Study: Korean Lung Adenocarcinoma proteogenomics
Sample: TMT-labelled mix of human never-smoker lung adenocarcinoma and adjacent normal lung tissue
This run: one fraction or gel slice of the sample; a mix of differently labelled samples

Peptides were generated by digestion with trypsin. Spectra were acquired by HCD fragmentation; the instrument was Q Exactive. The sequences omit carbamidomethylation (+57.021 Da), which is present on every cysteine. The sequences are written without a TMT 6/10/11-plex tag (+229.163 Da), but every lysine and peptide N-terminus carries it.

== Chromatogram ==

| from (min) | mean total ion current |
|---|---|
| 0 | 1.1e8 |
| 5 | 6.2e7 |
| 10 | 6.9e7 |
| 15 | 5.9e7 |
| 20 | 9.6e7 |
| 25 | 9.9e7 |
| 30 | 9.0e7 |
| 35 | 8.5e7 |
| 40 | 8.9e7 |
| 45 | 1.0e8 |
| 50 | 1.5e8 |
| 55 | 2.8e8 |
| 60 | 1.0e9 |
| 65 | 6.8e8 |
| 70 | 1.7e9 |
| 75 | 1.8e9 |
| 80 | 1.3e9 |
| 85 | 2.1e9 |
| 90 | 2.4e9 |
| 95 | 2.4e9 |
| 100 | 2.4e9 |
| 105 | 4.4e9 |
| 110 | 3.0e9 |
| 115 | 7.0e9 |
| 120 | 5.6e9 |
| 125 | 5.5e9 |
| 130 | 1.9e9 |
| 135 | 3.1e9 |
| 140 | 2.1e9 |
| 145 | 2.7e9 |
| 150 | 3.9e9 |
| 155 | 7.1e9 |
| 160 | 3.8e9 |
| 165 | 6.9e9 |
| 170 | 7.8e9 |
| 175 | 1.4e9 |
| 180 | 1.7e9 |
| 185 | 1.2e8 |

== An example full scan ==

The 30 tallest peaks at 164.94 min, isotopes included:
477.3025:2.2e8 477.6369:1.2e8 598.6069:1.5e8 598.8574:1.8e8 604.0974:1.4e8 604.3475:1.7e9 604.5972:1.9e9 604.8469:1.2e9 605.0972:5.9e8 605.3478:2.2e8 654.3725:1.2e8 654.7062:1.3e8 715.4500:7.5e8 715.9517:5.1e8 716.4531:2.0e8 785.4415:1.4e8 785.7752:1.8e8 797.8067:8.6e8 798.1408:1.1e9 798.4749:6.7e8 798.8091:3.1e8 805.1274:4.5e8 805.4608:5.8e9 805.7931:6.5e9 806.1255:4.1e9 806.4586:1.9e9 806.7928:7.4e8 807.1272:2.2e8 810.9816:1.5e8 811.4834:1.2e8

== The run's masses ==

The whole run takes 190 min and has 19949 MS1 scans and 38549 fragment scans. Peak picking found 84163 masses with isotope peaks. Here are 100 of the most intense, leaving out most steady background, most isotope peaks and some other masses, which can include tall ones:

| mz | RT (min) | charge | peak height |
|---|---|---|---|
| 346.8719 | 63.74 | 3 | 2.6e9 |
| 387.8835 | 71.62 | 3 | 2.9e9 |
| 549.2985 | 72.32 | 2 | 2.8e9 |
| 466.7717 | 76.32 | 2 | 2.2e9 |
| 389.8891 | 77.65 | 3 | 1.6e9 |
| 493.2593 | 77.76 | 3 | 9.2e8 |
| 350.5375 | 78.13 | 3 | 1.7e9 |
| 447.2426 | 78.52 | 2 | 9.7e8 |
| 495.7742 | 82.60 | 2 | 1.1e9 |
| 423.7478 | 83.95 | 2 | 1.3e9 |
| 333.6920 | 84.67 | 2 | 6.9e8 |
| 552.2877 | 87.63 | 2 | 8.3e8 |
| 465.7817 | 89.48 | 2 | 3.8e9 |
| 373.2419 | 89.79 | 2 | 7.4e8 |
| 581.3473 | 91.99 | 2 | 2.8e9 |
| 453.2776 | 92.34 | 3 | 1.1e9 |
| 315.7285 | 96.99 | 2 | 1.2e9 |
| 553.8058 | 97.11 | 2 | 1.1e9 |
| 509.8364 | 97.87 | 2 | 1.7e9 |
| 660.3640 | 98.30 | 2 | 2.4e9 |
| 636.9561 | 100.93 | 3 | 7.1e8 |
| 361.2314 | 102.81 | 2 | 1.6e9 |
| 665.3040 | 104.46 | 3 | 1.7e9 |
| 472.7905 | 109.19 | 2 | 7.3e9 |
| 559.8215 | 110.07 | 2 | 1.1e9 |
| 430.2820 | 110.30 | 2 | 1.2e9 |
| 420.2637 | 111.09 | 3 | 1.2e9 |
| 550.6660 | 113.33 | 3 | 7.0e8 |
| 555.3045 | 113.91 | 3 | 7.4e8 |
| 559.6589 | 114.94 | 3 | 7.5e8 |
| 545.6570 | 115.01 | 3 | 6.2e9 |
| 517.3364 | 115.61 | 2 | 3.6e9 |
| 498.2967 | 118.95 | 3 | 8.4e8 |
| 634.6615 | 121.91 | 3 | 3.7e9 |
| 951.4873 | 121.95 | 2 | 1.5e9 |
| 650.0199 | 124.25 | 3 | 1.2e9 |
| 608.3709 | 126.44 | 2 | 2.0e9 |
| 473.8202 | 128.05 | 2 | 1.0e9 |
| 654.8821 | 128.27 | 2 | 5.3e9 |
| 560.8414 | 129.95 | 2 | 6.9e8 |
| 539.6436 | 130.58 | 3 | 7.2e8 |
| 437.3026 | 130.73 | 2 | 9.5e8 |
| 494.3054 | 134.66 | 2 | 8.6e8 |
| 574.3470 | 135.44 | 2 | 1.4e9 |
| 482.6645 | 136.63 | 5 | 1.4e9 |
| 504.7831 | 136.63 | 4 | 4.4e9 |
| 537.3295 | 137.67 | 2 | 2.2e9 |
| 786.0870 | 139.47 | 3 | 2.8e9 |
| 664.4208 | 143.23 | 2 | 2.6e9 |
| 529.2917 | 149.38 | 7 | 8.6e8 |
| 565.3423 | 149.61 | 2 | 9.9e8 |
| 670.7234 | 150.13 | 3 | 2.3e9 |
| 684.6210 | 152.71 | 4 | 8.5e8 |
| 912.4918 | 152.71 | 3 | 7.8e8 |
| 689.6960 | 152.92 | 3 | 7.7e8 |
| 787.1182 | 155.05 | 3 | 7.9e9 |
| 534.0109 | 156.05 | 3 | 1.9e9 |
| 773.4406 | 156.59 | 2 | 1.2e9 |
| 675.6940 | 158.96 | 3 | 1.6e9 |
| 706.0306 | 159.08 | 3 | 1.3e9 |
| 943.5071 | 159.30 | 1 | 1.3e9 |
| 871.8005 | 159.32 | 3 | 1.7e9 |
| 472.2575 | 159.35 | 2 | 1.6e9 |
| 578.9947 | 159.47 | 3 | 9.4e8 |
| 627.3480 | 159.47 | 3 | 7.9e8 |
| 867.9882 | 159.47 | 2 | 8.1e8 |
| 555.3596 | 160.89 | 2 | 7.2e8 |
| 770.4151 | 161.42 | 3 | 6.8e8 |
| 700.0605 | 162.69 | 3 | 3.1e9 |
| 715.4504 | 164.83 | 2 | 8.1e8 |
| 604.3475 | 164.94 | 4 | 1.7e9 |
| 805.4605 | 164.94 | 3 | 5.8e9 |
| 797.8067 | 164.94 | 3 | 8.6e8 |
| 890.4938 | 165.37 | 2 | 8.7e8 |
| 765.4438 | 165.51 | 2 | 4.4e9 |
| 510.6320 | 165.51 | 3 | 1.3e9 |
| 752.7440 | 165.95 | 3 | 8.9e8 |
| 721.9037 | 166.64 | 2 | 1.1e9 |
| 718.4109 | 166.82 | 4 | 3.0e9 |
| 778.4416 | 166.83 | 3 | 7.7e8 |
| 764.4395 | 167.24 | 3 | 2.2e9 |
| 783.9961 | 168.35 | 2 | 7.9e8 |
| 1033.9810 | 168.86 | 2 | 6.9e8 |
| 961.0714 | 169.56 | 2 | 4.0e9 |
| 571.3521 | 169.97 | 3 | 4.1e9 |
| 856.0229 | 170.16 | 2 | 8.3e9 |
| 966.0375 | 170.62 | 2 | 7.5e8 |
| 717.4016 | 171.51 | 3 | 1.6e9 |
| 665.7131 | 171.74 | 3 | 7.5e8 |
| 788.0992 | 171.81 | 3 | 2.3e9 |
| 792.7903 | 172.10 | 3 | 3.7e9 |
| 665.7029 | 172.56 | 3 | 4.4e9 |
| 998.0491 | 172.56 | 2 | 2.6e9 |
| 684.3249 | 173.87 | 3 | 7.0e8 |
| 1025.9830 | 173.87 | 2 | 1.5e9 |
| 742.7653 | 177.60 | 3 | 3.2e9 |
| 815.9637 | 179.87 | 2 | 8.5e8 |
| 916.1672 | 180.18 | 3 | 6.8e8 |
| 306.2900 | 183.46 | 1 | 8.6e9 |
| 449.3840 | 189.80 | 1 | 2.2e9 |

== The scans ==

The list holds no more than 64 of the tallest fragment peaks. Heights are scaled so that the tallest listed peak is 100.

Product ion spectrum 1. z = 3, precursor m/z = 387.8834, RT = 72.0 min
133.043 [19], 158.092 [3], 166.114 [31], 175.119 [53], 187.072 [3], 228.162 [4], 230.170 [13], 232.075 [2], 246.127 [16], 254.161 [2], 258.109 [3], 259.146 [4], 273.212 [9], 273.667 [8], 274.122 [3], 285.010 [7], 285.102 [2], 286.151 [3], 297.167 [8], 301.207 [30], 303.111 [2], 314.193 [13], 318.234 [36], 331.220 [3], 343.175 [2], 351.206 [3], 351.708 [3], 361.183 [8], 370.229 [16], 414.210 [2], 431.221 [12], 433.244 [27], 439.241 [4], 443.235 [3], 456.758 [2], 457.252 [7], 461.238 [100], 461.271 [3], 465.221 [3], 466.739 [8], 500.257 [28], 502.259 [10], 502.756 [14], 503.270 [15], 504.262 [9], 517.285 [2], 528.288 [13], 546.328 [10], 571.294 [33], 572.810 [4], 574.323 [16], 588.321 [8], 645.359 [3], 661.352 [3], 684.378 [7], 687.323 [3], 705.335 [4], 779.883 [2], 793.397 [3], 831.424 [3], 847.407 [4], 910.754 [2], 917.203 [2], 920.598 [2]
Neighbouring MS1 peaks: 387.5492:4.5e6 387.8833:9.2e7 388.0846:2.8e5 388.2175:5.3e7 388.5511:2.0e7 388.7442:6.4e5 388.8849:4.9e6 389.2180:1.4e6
Best hit: ACIAGERR
Probability correct: 99%
Identified fragments: 133.043 imm. C(cam) | 158.092 y_1-NH3 | 166.114 y_2++ | 175.119 y_1 | 187.072 int(GE) | 230.170 tag ion | 246.127 int(CI-CO) | 258.109 int(AGE) | 259.146 y_4++ | 273.212 a_1 | 274.122 int(CI) | 286.151 y_5-NH3++ | 301.207 b_1 | 314.193 y_2-NH3 | 331.220 y_2 | 351.206 y_6++ | 414.210 int(AGER) | 431.221 y_7++ | 433.244 a_2 | 461.238 b_2 | 500.257 y_4-NH3 | 517.285 y_4 | 546.328 a_3 | 571.294 y_5-NH3 | 574.323 b_3 | 588.321 y_5 | 645.359 b_4 | 831.424 b_6

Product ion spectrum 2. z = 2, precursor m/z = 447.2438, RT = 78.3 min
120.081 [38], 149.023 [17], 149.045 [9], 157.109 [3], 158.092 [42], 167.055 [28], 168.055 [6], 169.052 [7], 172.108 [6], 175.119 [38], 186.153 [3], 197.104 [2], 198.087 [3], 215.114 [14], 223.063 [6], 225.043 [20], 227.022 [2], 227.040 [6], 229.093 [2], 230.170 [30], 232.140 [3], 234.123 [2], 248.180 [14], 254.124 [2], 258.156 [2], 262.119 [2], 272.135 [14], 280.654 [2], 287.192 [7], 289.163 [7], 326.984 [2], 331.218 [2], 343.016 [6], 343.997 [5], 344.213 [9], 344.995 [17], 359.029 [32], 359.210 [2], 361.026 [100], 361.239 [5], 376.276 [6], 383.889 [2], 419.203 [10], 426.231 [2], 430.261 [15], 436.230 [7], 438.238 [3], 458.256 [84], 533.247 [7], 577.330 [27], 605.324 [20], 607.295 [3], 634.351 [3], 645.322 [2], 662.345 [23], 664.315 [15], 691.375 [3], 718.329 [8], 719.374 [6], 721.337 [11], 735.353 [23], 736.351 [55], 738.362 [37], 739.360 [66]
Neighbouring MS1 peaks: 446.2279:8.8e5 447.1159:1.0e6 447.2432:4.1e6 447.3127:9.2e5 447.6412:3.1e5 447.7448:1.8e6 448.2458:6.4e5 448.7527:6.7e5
Best hit: GGNFGGR
Probability correct: 99%
Identified fragments: 120.081 imm. F | 157.109 y_1-H2O | 158.092 y_1-NH3 | 175.119 y_1 | 215.114 y_2-NH3 | 230.170 tag ion | 232.140 y_2 | 262.119 int(FGG) | 272.135 y_3-NH3 | 287.192 b_1 | 289.163 y_3 | 344.213 b_2 | 419.203 y_4-NH3 | 430.261 a_3 | 436.230 y_4 | 438.238 prec-H2O++ | 458.256 b_3 | 533.247 y_5-NH3 | 577.330 a_4 | 605.324 b_4 | 607.295 y_6 | 634.351 a_5 | 645.322 b_5-NH3 | 662.345 b_5 | 691.375 a_6 | 719.374 b_6

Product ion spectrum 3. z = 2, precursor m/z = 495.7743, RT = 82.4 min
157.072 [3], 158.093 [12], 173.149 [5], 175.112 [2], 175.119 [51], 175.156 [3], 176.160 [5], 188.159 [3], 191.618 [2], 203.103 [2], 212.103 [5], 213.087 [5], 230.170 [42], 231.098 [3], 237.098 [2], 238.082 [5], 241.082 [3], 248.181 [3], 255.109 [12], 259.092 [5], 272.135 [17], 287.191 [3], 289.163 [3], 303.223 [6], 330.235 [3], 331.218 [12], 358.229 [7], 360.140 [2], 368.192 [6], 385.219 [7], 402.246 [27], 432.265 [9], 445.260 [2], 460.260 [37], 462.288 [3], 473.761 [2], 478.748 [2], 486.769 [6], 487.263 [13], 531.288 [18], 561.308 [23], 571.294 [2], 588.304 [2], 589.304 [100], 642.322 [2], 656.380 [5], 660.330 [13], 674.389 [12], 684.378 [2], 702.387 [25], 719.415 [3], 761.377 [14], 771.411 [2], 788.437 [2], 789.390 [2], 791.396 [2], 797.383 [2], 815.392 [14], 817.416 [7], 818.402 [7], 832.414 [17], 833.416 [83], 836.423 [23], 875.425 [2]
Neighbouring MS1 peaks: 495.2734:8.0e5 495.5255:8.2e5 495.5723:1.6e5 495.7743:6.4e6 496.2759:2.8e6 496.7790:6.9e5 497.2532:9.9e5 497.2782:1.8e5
Best hit: TEEAVGR
Probability correct: 90%
Identified fragments: 158.093 y_1-NH3 | 175.119 y_1 | 230.170 tag ion | 231.098 int(EE-CO) | 241.082 int(EE-H2O) | 259.092 int(EE) | 303.223 a_1 | 331.218 b_1 | 385.219 y_4-NH3 | 402.246 y_4 | 432.265 a_2 | 460.260 b_2 | 486.769 prec-H2O++ | 487.263 prec-NH3++ | 531.288 y_5 | 561.308 a_3 | 571.294 b_3-H2O | 589.304 b_3

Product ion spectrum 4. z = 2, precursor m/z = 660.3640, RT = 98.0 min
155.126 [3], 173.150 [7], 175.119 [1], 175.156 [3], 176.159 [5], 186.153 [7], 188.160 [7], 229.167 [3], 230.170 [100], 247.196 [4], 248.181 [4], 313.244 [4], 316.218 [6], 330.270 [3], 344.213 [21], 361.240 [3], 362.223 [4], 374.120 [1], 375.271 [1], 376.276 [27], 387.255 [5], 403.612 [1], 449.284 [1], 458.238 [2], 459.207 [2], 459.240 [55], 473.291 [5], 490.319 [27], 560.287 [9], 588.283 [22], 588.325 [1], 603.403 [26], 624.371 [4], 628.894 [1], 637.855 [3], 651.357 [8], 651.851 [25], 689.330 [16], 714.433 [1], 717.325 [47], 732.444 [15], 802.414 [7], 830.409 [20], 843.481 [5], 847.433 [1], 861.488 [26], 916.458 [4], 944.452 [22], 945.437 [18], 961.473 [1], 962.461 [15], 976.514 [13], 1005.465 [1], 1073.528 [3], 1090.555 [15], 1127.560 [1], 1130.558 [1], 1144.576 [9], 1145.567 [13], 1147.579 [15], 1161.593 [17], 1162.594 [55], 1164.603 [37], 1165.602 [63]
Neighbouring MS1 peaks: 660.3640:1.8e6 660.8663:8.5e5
Best hit: NDEELNK
Probability correct: 99%
Identified fragments: 230.170 tag ion | 316.218 a_1 | 344.213 b_1 | 374.120 int(DEE) | 376.276 y_1 | 459.240 b_2 | 473.291 y_2-NH3 | 490.319 y_2 | 560.287 a_3 | 588.283 b_3 | 603.403 y_3 | 651.357 prec-H2O++ | 651.851 prec-NH3++ | 689.330 a_4 | 714.433 y_4-H2O | 717.325 b_4 | 732.444 y_4 | 802.414 a_5 | 830.409 b_5 | 843.481 y_5-H2O | 861.488 y_5 | 916.458 a_6 | 944.452 b_6 | 976.514 y_6

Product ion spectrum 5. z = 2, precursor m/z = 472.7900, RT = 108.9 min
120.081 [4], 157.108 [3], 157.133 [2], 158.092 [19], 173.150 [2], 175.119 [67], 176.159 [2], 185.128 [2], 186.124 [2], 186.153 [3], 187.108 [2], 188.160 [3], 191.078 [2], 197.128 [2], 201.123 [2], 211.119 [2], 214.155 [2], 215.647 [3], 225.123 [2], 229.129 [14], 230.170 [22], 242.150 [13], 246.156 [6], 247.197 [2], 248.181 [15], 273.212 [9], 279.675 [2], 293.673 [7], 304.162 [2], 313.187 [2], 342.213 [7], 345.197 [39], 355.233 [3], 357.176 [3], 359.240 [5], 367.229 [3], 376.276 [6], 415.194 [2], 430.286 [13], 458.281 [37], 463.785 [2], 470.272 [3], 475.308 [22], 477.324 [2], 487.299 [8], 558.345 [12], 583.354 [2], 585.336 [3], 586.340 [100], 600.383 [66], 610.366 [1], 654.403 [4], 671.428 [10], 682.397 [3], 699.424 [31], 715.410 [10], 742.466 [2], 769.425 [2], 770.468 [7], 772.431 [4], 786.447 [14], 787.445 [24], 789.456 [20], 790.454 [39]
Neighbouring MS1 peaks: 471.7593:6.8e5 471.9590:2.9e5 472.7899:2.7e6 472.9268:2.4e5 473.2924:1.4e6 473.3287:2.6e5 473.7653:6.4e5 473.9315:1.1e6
Best hit: DIGAIAR
Probability correct: 50%
Runners-up: DLGALAR, 50%
I/L variants: identical fragment masses.
Identified fragments (first sequence): 157.108 y_1-H2O | 157.133 int(AI-CO) | 158.092 y_1-NH3 | 175.119 y_1 | 185.128 int(AI) | 229.129 y_2-NH3 | 230.170 tag ion | 242.150 int(IGA) | 246.156 y_2 | 313.187 int(GAIA) | 342.213 y_3-NH3 | 345.197 b_1 | 355.233 int(IGAI) | 359.240 y_3 | 458.281 b_2 | 463.785 prec-H2O++ | 470.272 y_5-NH3 | 487.299 y_5 | 558.345 a_4 | 583.354 y_6-NH3 | 586.340 b_4 | 600.383 y_6 | 671.428 a_5 | 699.424 b_5

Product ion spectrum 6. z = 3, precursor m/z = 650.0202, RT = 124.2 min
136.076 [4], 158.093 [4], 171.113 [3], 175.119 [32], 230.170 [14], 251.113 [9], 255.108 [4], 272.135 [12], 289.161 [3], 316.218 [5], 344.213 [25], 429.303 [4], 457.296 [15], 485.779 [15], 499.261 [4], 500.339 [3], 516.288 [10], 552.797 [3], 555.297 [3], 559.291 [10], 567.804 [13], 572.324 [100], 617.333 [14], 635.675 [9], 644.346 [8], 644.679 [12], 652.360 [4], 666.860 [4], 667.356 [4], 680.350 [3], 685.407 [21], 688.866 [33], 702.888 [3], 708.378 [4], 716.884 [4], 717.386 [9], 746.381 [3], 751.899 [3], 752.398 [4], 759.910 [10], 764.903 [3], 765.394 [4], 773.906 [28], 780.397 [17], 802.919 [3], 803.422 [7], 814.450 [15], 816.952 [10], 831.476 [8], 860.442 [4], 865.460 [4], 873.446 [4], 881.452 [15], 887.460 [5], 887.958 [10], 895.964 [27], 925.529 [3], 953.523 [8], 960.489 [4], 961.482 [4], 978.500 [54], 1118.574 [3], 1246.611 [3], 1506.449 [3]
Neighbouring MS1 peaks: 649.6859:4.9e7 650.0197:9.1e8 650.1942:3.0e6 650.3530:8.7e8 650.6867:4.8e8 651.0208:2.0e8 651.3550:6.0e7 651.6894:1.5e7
Best hit: NLDIERPTYTNLNR
Probability correct: 99%
Identified fragments: 136.076 imm. Y | 158.093 y_1-NH3 | 175.119 y_1 | 230.170 tag ion | 272.135 y_2-NH3 | 289.161 y_2 | 316.218 a_1 | 344.213 b_1 | 429.303 a_2 | 457.296 b_2 | 485.779 b_6++ | 499.261 y_4-NH3 | 516.288 y_4 | 555.297 b_3-NH3 | 559.291 y_9-NH3++ | 567.804 y_9++ | 572.324 b_3 | 617.333 y_5 | 644.346 prec-NH3+++ | 644.679 prec-NH3+++ isotope | 680.350 y_11-NH3++ | 685.407 b_4 | 688.866 y_11++ | 716.884 b_10++ | 746.381 y_12++ | 764.903 b_11-H2O++ | 765.394 b_11-NH3++ | 773.906 b_11++ | 780.397 y_6 | 802.919 y_13++ | 814.450 b_5 | 881.452 y_7 | 953.523 b_6-NH3 | 960.489 y_8-H2O | 978.500 y_8 | 1246.611 y_10-NH3

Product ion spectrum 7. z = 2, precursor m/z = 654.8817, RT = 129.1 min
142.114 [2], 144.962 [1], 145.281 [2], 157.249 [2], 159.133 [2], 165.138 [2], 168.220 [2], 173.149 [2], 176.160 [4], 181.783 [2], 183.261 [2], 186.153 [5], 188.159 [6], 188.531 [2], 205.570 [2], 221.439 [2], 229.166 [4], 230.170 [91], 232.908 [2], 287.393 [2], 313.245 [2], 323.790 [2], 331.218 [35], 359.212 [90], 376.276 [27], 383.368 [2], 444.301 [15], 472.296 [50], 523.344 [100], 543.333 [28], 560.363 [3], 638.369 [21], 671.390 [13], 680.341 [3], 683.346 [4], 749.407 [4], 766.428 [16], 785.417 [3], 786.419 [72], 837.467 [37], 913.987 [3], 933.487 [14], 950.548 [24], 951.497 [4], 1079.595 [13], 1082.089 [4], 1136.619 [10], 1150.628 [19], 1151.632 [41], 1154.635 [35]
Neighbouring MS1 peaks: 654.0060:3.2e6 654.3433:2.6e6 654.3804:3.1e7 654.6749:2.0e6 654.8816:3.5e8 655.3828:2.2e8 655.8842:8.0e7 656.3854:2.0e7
Best hit: EIAQDFK
Probability correct: 99%
Identified fragments: 230.170 tag ion | 331.218 a_1 | 359.212 b_1 | 376.276 y_1 | 444.301 a_2 | 472.296 b_2 | 523.344 y_2 | 543.333 b_3 | 638.369 y_3 | 671.390 b_4 | 749.407 y_4-NH3 | 766.428 y_4 | 786.419 b_5 | 837.467 y_5 | 933.487 b_6 | 950.548 y_6

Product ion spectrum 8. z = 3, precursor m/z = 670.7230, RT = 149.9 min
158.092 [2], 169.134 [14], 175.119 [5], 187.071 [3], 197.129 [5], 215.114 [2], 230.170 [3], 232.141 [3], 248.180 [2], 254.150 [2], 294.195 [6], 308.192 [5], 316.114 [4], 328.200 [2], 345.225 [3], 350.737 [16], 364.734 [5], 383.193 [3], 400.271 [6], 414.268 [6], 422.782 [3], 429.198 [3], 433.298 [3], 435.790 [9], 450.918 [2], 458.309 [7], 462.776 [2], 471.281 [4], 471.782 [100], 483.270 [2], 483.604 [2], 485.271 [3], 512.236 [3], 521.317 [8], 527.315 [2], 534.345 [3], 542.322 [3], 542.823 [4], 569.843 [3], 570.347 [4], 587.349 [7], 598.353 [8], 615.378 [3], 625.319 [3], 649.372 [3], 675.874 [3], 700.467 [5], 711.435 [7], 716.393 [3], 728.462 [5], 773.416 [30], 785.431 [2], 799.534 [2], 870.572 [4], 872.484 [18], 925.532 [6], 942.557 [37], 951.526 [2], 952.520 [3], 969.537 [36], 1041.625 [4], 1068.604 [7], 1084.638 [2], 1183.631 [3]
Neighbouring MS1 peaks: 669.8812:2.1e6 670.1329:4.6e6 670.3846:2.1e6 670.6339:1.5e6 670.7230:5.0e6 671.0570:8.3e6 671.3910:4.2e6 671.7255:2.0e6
Best hit: RTGAIVDVPVGEELLGR
Probability correct: 99%
Identified fragments: 158.092 y_1-NH3 | 169.134 int(VP-CO) | 175.119 y_1 | 187.071 int(GE) | 197.129 int(VP) | 215.114 y_2-NH3 | 230.170 tag ion | 232.141 y_2 | 254.150 int(PVG) | 308.192 b_4++ | 316.114 int(GEE) | 328.200 y_3-NH3 | 345.225 y_3 | 364.734 b_5++ | 383.193 int(PVGE) | 414.268 b_6++ | 429.198 int(GEEL) | 458.309 y_4 | 462.776 b_7-H2O++ | 471.782 b_7++ | 485.271 y_9++ | 512.236 int(PVGEE) | 521.317 b_8++ | 527.315 b_3-NH3 | 569.843 b_9++ | 570.347 b_9++ isotope | 587.349 y_5 | 598.353 b_4-NH3 | 615.378 b_4 | 625.319 int(PVGEEL) | 700.467 a_5 | 711.435 b_5-NH3 | 716.393 y_6 | 728.462 b_5 | 773.416 y_7 | 872.484 y_8 | 925.532 b_7-NH3 | 942.557 b_7 | 951.526 y_9-H2O | 969.537 y_9 | 1041.625 b_8 | 1068.604 y_10 | 1183.631 y_11

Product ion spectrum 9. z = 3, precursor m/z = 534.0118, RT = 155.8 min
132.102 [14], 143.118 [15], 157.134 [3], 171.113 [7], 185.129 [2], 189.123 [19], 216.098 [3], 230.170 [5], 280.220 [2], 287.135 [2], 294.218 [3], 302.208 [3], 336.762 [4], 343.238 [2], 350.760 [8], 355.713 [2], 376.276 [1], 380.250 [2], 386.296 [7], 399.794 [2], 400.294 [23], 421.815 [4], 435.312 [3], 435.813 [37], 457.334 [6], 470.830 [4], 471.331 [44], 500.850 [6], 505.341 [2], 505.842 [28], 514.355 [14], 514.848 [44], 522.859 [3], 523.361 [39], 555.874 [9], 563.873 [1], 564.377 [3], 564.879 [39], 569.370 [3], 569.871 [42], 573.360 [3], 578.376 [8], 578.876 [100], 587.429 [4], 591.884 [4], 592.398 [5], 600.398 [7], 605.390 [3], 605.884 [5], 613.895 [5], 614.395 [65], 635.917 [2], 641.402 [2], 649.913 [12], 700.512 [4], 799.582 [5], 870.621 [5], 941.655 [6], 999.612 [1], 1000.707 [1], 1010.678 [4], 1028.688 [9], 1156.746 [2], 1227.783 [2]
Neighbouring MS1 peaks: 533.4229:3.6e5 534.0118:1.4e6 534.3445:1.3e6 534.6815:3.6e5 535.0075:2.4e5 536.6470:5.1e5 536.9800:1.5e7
Best hit: KLVAASQAALGL
Probability correct: 99%
Identified fragments: 132.102 y_1 | 157.134 int(AL-CO) | 171.113 y_2-H2O | 185.129 int(AL) | 189.123 y_2 | 216.098 int(SQ) | 230.170 tag ion | 287.135 int(ASQ) | 294.218 b_1++ | 302.208 y_3 | 350.760 b_2++ | 400.294 b_3++ | 435.813 b_4++ | 471.331 b_5++ | 505.842 b_6-H2O++ | 514.848 b_6++ | 569.871 b_7-H2O++ | 578.876 b_7++ | 587.429 b_1 | 605.390 b_8-H2O++ | 605.884 b_8-NH3++ | 614.395 b_8++ | 641.402 b_9-NH3++ | 649.913 b_9++ | 700.512 b_2 | 799.582 b_3 | 870.621 b_4 | 941.655 b_5 | 1010.678 b_6-H2O | 1028.688 b_6 | 1156.746 b_7 | 1227.783 b_8

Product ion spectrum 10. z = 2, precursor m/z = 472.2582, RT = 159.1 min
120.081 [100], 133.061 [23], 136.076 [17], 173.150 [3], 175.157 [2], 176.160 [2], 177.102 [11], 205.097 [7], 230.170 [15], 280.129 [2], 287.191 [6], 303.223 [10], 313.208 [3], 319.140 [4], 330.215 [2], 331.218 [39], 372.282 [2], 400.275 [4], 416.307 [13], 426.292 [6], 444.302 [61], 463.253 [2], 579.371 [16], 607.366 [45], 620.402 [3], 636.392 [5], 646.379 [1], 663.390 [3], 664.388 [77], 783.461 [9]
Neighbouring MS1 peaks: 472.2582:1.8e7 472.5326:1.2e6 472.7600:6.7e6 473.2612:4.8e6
Best hit: TLYGFGG
Probability correct: 98%
Identified fragments: 120.081 imm. F | 133.061 y_2 | 136.076 imm. Y | 177.102 int(GF-CO) | 205.097 int(GF) | 230.170 tag ion | 280.129 y_3 | 303.223 a_1 | 319.140 y_4-H2O | 331.218 b_1 | 416.307 a_2 | 426.292 b_2-H2O | 444.302 b_2 | 463.253 prec-H2O++ | 579.371 a_3 | 607.366 b_3 | 636.392 a_4 | 646.379 b_4-H2O | 664.388 b_4

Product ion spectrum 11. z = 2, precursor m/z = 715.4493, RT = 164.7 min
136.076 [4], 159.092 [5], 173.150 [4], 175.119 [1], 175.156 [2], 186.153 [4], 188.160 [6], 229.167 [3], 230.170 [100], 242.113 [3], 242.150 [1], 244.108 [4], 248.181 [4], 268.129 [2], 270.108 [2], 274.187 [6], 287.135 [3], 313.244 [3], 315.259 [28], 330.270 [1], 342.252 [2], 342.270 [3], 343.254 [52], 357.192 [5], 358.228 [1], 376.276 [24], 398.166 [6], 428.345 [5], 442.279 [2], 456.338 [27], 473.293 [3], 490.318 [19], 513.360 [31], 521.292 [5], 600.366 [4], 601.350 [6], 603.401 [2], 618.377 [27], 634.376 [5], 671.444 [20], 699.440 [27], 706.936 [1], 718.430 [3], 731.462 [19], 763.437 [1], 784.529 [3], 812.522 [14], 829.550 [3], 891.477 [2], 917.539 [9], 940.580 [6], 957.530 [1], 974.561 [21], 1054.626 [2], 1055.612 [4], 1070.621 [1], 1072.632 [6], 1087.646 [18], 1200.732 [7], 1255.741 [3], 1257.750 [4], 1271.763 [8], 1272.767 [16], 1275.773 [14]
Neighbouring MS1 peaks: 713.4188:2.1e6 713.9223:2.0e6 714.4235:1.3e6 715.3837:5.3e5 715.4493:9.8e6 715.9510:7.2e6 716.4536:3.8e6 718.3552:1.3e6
Best hit: LLGWIQNK
Probability correct: 99%
Identified fragments: 159.092 imm. W | 230.170 tag ion | 242.150 int(IQ) | 244.108 int(GW) | 315.259 a_1 | 343.254 b_1 | 357.192 int(LGW) | 376.276 y_1 | 428.345 a_2 | 456.338 b_2 | 473.293 y_2-NH3 | 490.318 y_2 | 513.360 b_3 | 600.366 y_3-H2O | 601.350 y_3-NH3 | 618.377 y_3 | 671.444 a_4 | 699.440 b_4 | 706.936 prec-NH3++ | 731.462 y_4 | 784.529 a_5 | 812.522 b_5 | 917.539 y_5 | 940.580 b_6 | 957.530 y_6-NH3 | 974.561 y_6 | 1054.626 b_7 | 1070.621 y_7-NH3 | 1087.646 y_7

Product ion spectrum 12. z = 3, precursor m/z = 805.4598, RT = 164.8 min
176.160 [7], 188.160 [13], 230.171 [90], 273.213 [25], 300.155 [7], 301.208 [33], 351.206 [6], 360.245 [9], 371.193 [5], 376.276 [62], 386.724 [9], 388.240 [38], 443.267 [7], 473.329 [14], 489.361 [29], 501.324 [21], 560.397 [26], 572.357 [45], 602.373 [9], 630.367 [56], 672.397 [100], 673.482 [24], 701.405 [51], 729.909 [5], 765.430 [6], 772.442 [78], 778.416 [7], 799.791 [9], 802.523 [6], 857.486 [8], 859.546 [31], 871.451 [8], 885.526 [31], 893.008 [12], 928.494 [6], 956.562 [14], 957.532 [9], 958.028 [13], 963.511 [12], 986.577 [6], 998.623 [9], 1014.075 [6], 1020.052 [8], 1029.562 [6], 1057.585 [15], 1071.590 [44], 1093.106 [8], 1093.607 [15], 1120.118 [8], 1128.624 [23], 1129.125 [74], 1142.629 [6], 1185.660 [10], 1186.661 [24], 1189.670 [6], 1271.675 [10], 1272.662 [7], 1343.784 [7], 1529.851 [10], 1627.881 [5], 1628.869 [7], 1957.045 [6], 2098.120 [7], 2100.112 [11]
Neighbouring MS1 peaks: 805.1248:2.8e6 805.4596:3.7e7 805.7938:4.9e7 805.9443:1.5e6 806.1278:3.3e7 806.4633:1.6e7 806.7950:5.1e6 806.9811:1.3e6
Best hit: ASLEAAIADAEQRGELAIK
Probability correct: 99%
Identified fragments: 230.171 tag ion | 273.213 a_1 | 300.155 int(IAD) | 301.208 b_1 | 360.245 a_2 | 371.193 int(AIAD) | 376.276 y_1 | 388.240 b_2 | 473.329 a_3 | 489.361 y_2 | 501.324 b_3 | 560.397 y_3 | 572.357 y_8++ | 602.373 a_4 | 630.367 b_4 | 672.397 y_10++ | 673.482 y_4 | 701.405 b_5 | 729.909 y_11++ | 765.430 y_12++ | 772.442 b_6 | 778.416 b_13++ | 799.791 prec-NH3+++ | 802.523 y_5 | 857.486 y_14++ | 859.546 y_6 | 871.451 b_15++ | 885.526 b_7 | 893.008 y_15++ | 956.562 b_8 | 957.532 y_16++ | 958.028 y_16++ isotope | 963.511 b_17++ | 998.623 y_7-NH3 | 1014.075 y_17++ | 1020.052 b_18++ | 1057.585 y_18++ | 1071.590 b_9 | 1142.629 b_10 | 1271.675 b_11 | 1343.784 y_10 | 1529.851 y_12

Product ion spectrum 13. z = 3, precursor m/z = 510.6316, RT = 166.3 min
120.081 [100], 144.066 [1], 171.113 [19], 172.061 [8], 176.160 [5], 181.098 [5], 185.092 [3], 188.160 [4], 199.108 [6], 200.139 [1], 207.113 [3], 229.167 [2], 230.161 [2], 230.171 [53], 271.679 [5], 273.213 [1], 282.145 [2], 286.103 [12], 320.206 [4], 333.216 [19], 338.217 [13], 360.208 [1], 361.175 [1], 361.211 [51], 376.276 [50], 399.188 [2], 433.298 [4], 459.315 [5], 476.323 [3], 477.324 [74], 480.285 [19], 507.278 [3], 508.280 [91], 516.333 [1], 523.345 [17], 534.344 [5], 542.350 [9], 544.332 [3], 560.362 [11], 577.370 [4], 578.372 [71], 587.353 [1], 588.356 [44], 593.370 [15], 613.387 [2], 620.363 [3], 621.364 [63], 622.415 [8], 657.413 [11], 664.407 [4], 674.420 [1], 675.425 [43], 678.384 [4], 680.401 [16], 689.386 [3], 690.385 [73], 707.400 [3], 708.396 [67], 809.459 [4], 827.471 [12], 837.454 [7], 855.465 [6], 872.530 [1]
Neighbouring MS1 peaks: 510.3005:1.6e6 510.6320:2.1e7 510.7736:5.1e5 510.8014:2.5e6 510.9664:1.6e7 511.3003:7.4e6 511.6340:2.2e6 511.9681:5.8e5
Best hit: MFLSFPTTK
Probability correct: 99%
Identified fragments: 120.081 imm. F | 171.113 int(PT-CO) | 181.098 int(PT-H2O) | 199.108 int(PT) | 230.161 y_2-H2O++ | 230.171 tag ion | 333.216 a_1 | 338.217 y_4++ | 361.211 b_1 | 376.276 y_1 | 459.315 y_2-H2O | 477.324 y_2 | 480.285 a_2 | 508.280 b_2 | 560.362 y_3-H2O | 578.372 y_3 | 593.370 a_3 | 621.364 b_3 | 657.413 y_4-H2O | 675.425 y_4 | 680.401 a_4 | 690.385 b_4-H2O | 708.396 b_4 | 827.471 a_5 | 837.454 b_5-H2O | 855.465 b_5

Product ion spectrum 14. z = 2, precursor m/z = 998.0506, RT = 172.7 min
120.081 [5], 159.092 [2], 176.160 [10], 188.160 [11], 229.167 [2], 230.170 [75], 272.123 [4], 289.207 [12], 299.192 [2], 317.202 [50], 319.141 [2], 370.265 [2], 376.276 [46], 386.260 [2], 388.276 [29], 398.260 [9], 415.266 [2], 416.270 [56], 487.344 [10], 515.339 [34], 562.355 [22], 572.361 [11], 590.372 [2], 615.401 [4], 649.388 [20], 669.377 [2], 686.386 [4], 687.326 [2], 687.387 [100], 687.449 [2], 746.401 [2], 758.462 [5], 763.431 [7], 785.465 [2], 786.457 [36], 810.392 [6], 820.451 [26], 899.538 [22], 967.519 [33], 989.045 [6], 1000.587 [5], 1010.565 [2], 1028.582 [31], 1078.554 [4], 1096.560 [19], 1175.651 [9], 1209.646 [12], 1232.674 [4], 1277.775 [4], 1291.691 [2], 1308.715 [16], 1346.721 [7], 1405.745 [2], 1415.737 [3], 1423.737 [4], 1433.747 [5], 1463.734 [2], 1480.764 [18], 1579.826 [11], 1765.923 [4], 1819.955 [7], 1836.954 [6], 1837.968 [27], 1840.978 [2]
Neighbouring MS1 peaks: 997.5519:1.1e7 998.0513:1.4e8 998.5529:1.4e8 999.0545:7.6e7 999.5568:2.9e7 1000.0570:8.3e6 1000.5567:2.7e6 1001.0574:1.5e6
Best hit: SVVGDVLEFGNSWK
Probability correct: 99%
Identified fragments: 120.081 imm. F | 159.092 imm. W | 230.170 tag ion | 272.123 int(VGD) | 289.207 a_1 | 317.202 b_1 | 319.141 int(FGN) | 376.276 y_1 | 388.276 a_2 | 398.260 b_2-H2O | 416.270 b_2 | 487.344 a_3 | 515.339 b_3 | 562.355 y_2 | 572.361 b_4 | 649.388 y_3 | 669.377 b_5-H2O | 687.387 b_5 | 746.401 y_4-NH3 | 758.462 a_6 | 763.431 y_4 | 786.457 b_6 | 820.451 y_5 | 899.538 b_7 | 967.519 y_6 | 989.045 prec-H2O++ | 1000.587 a_8 | 1010.565 b_8-H2O | 1028.582 b_8 | 1078.554 y_7-H2O | 1096.560 y_7 | 1175.651 b_9 | 1209.646 y_8 | 1232.674 b_10 | 1291.691 y_9-NH3 | 1308.715 y_9 | 1346.721 b_11 | 1405.745 a_12 | 1415.737 b_12-H2O | 1423.737 y_10 | 1433.747 b_12 | 1463.734 y_11-NH3 | 1480.764 y_11 | 1579.826 y_12

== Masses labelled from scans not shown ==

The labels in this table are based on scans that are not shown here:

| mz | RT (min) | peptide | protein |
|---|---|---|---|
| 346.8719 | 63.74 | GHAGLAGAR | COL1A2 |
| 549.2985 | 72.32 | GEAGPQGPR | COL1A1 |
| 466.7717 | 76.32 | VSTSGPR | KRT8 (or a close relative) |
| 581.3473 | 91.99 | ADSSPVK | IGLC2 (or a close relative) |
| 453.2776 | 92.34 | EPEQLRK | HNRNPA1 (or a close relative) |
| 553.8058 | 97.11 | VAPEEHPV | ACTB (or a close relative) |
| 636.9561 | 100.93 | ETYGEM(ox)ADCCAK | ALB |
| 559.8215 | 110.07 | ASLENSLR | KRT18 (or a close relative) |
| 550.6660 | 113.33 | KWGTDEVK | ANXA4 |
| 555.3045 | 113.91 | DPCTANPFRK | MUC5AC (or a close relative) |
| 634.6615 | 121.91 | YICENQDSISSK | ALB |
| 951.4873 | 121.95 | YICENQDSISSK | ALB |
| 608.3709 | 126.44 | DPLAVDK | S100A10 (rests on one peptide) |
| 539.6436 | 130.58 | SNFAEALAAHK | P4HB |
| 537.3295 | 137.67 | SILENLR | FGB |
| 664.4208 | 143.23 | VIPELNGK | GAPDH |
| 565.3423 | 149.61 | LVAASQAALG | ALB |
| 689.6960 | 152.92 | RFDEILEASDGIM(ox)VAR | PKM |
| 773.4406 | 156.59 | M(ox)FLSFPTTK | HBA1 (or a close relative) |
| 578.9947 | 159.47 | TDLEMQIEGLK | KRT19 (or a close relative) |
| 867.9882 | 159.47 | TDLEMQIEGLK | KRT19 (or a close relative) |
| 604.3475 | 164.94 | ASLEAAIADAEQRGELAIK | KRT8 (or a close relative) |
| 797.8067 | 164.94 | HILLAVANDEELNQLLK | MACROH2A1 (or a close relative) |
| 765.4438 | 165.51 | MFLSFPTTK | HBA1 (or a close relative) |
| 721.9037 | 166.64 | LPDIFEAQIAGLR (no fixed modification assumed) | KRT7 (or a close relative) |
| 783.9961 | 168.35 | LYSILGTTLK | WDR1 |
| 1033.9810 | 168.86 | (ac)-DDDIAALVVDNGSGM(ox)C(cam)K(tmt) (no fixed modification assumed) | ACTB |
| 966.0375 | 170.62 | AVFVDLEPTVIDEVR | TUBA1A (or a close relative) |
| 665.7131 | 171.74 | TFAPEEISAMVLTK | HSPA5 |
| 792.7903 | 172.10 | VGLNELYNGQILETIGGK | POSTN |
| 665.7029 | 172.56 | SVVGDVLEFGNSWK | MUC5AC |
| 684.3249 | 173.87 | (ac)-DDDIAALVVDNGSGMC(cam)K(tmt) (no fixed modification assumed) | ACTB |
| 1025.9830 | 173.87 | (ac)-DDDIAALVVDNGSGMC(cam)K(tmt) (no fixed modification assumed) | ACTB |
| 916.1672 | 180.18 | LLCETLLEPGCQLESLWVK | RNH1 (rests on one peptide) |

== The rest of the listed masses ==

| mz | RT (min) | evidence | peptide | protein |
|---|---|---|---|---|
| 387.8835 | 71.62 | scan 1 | ACIAGERR | DEFA3 (or a close relative) |
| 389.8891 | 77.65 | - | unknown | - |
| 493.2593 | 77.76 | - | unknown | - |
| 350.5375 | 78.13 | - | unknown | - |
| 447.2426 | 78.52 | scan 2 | GGNFGGR | HNRNPA1 (or a close relative) |
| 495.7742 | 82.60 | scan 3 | TEEAVGR | PPP6R2 |
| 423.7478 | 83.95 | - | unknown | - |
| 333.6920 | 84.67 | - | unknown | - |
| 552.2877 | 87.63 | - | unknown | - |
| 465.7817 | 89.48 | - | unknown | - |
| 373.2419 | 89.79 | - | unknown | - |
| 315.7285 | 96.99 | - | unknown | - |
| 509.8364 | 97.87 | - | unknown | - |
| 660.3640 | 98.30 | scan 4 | NDEELNK | H2AX (or a close relative) |
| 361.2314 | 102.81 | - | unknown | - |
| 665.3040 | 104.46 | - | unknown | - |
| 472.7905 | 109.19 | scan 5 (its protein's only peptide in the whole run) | DIGAIAR (I or L uncertain) | CXCR3 (or a close relative) (rests on one peptide) |
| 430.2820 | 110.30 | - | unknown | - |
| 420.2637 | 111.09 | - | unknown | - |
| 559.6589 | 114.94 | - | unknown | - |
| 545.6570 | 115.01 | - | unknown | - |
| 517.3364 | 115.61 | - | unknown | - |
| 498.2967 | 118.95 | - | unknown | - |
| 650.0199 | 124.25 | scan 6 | NLDIERPTYTNLNR | TUBA1A (or a close relative) |
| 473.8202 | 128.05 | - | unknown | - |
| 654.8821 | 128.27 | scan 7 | EIAQDFK | H3C1 (or a close relative) |
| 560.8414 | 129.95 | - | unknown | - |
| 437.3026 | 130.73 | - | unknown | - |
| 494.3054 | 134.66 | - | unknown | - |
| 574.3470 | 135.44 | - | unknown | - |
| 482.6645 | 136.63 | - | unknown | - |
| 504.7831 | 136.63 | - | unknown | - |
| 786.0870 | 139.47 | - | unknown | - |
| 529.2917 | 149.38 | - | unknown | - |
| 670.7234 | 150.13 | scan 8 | RTGAIVDVPVGEELLGR | ATP5F1A |
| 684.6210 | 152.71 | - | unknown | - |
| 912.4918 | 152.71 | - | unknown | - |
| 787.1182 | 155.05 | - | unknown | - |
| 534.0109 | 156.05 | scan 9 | KLVAASQAALGL | ALB |
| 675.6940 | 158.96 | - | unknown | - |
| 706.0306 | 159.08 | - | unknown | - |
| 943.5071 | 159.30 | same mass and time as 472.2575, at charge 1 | TLYGFGG | H4C1 |
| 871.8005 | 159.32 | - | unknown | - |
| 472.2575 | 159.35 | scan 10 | TLYGFGG | H4C1 |
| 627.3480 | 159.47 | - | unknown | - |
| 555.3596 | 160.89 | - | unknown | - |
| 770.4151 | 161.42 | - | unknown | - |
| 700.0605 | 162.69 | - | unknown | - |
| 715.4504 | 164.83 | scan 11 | LLGWIQNK | FLNA (or a close relative) |
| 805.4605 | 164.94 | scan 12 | ASLEAAIADAEQRGELAIK | KRT8 (or a close relative) |
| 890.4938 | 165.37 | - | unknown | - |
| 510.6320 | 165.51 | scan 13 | MFLSFPTTK | HBA1 (or a close relative) |
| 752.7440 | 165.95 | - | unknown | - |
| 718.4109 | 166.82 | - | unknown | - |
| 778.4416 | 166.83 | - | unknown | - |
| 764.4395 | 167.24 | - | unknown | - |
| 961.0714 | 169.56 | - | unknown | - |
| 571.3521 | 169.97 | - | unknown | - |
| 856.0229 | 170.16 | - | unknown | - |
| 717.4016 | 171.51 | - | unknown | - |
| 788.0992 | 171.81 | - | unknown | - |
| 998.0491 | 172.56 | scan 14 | SVVGDVLEFGNSWK | MUC5AC |
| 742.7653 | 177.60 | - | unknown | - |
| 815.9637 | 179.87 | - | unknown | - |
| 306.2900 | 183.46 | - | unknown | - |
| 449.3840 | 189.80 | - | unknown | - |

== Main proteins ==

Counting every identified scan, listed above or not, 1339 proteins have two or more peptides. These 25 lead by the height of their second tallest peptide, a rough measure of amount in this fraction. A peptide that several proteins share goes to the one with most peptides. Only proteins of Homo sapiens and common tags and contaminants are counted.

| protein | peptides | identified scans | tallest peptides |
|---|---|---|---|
| Albumin (ALB, P02768) | 69 | 146 | 1.1e10 7.4e9 4.1e9 |
| Hemoglobin subunit alpha (HBA1, P69905) | 15 | 65 | 8.3e9 4.4e9 2.3e8 |
| Glyceraldehyde-3-phosphate dehydrogenase (GAPDH, P04406) | 8 | 15 | 2.9e9 2.6e9 1.1e7 |
| Keratin, type II cytoskeletal 8 (KRT8, P05787) | 17 | 29 | 5.8e9 2.2e9 5.9e7 |
| Heterogeneous nuclear ribonucleoprotein A1 (HNRNPA1, P09651) (or a close relative) | 5 | 8 | 1.1e9 9.7e8 6.5e6 |
| Histone H2AX (H2AX, P16104) | 7 | 16 | 2.4e9 8.0e8 2.6e8 |
| Tubulin alpha-1A chain (TUBA1A, Q71U36) (or a close relative) | 14 | 24 | 1.2e9 7.5e8 2.5e7 |
| Mucin-5AC (MUC5AC, P98088) | 29 | 44 | 4.4e9 7.4e8 3.7e8 |
| Actin, cytoplasmic 1 (ACTB, P60709) | 24 | 58 | 1.1e9 7.0e8 7.9e7 |
| Collagen alpha-1(I) chain (COL1A1, P02452) | 12 | 40 | 2.8e9 6.8e8 6.5e8 |
| Endoplasmic reticulum chaperone BiP (HSPA5, P11021) | 17 | 36 | 7.5e8 6.0e8 4.9e8 |
| 10 kDa heat shock protein, mitochondrial (HSPE1, P61604) | 4 | 18 | 6.5e8 6.0e8 1.8e7 |
| ATP synthase F(1) complex subunit alpha, mitochondrial (ATP5F1A, P25705) | 12 | 19 | 2.3e9 5.7e8 1.9e8 |
| Annexin A1 (ANXA1, P04083) | 8 | 12 | 6.5e8 5.3e8 1.8e7 |
| Protein disulfide-isomerase (P4HB, P07237) | 10 | 19 | 7.2e8 4.6e8 2.7e8 |
| Gelsolin (GSN, P06396) | 9 | 12 | 5.9e8 4.3e8 1.3e8 |
| Galectin-3 (LGALS3, P17931) | 7 | 10 | 4.2e8 4.1e8 8.4e7 |
| Periostin (POSTN, Q15063) | 15 | 23 | 3.7e9 3.7e8 4.4e7 |
| Isoform 2 of Tropomyosin alpha-3 chain (TPM3, P06753-2) | 5 | 7 | 4.4e8 3.7e8 5.6e7 |
| Keratin, type I cytoskeletal 18 (KRT18, P05783) | 24 | 28 | 1.1e9 2.9e8 5.1e7 |
| Plectin (PLEC, Q15149) | 47 | 59 | 3.7e8 2.7e8 2.6e8 |
| Complement C3 (C3, P01024) | 13 | 21 | 3.7e8 2.7e8 8.6e7 |
| Filamin-A (FLNA, P21333) | 25 | 43 | 8.1e8 2.6e8 1.8e8 |
| Transketolase (TKT, P29401) | 8 | 10 | 4.4e8 2.6e8 8.1e7 |
| Keratin, type I cytoskeletal 19 (KRT19, P08727) | 18 | 39 | 9.4e8 2.3e8 9.9e7 |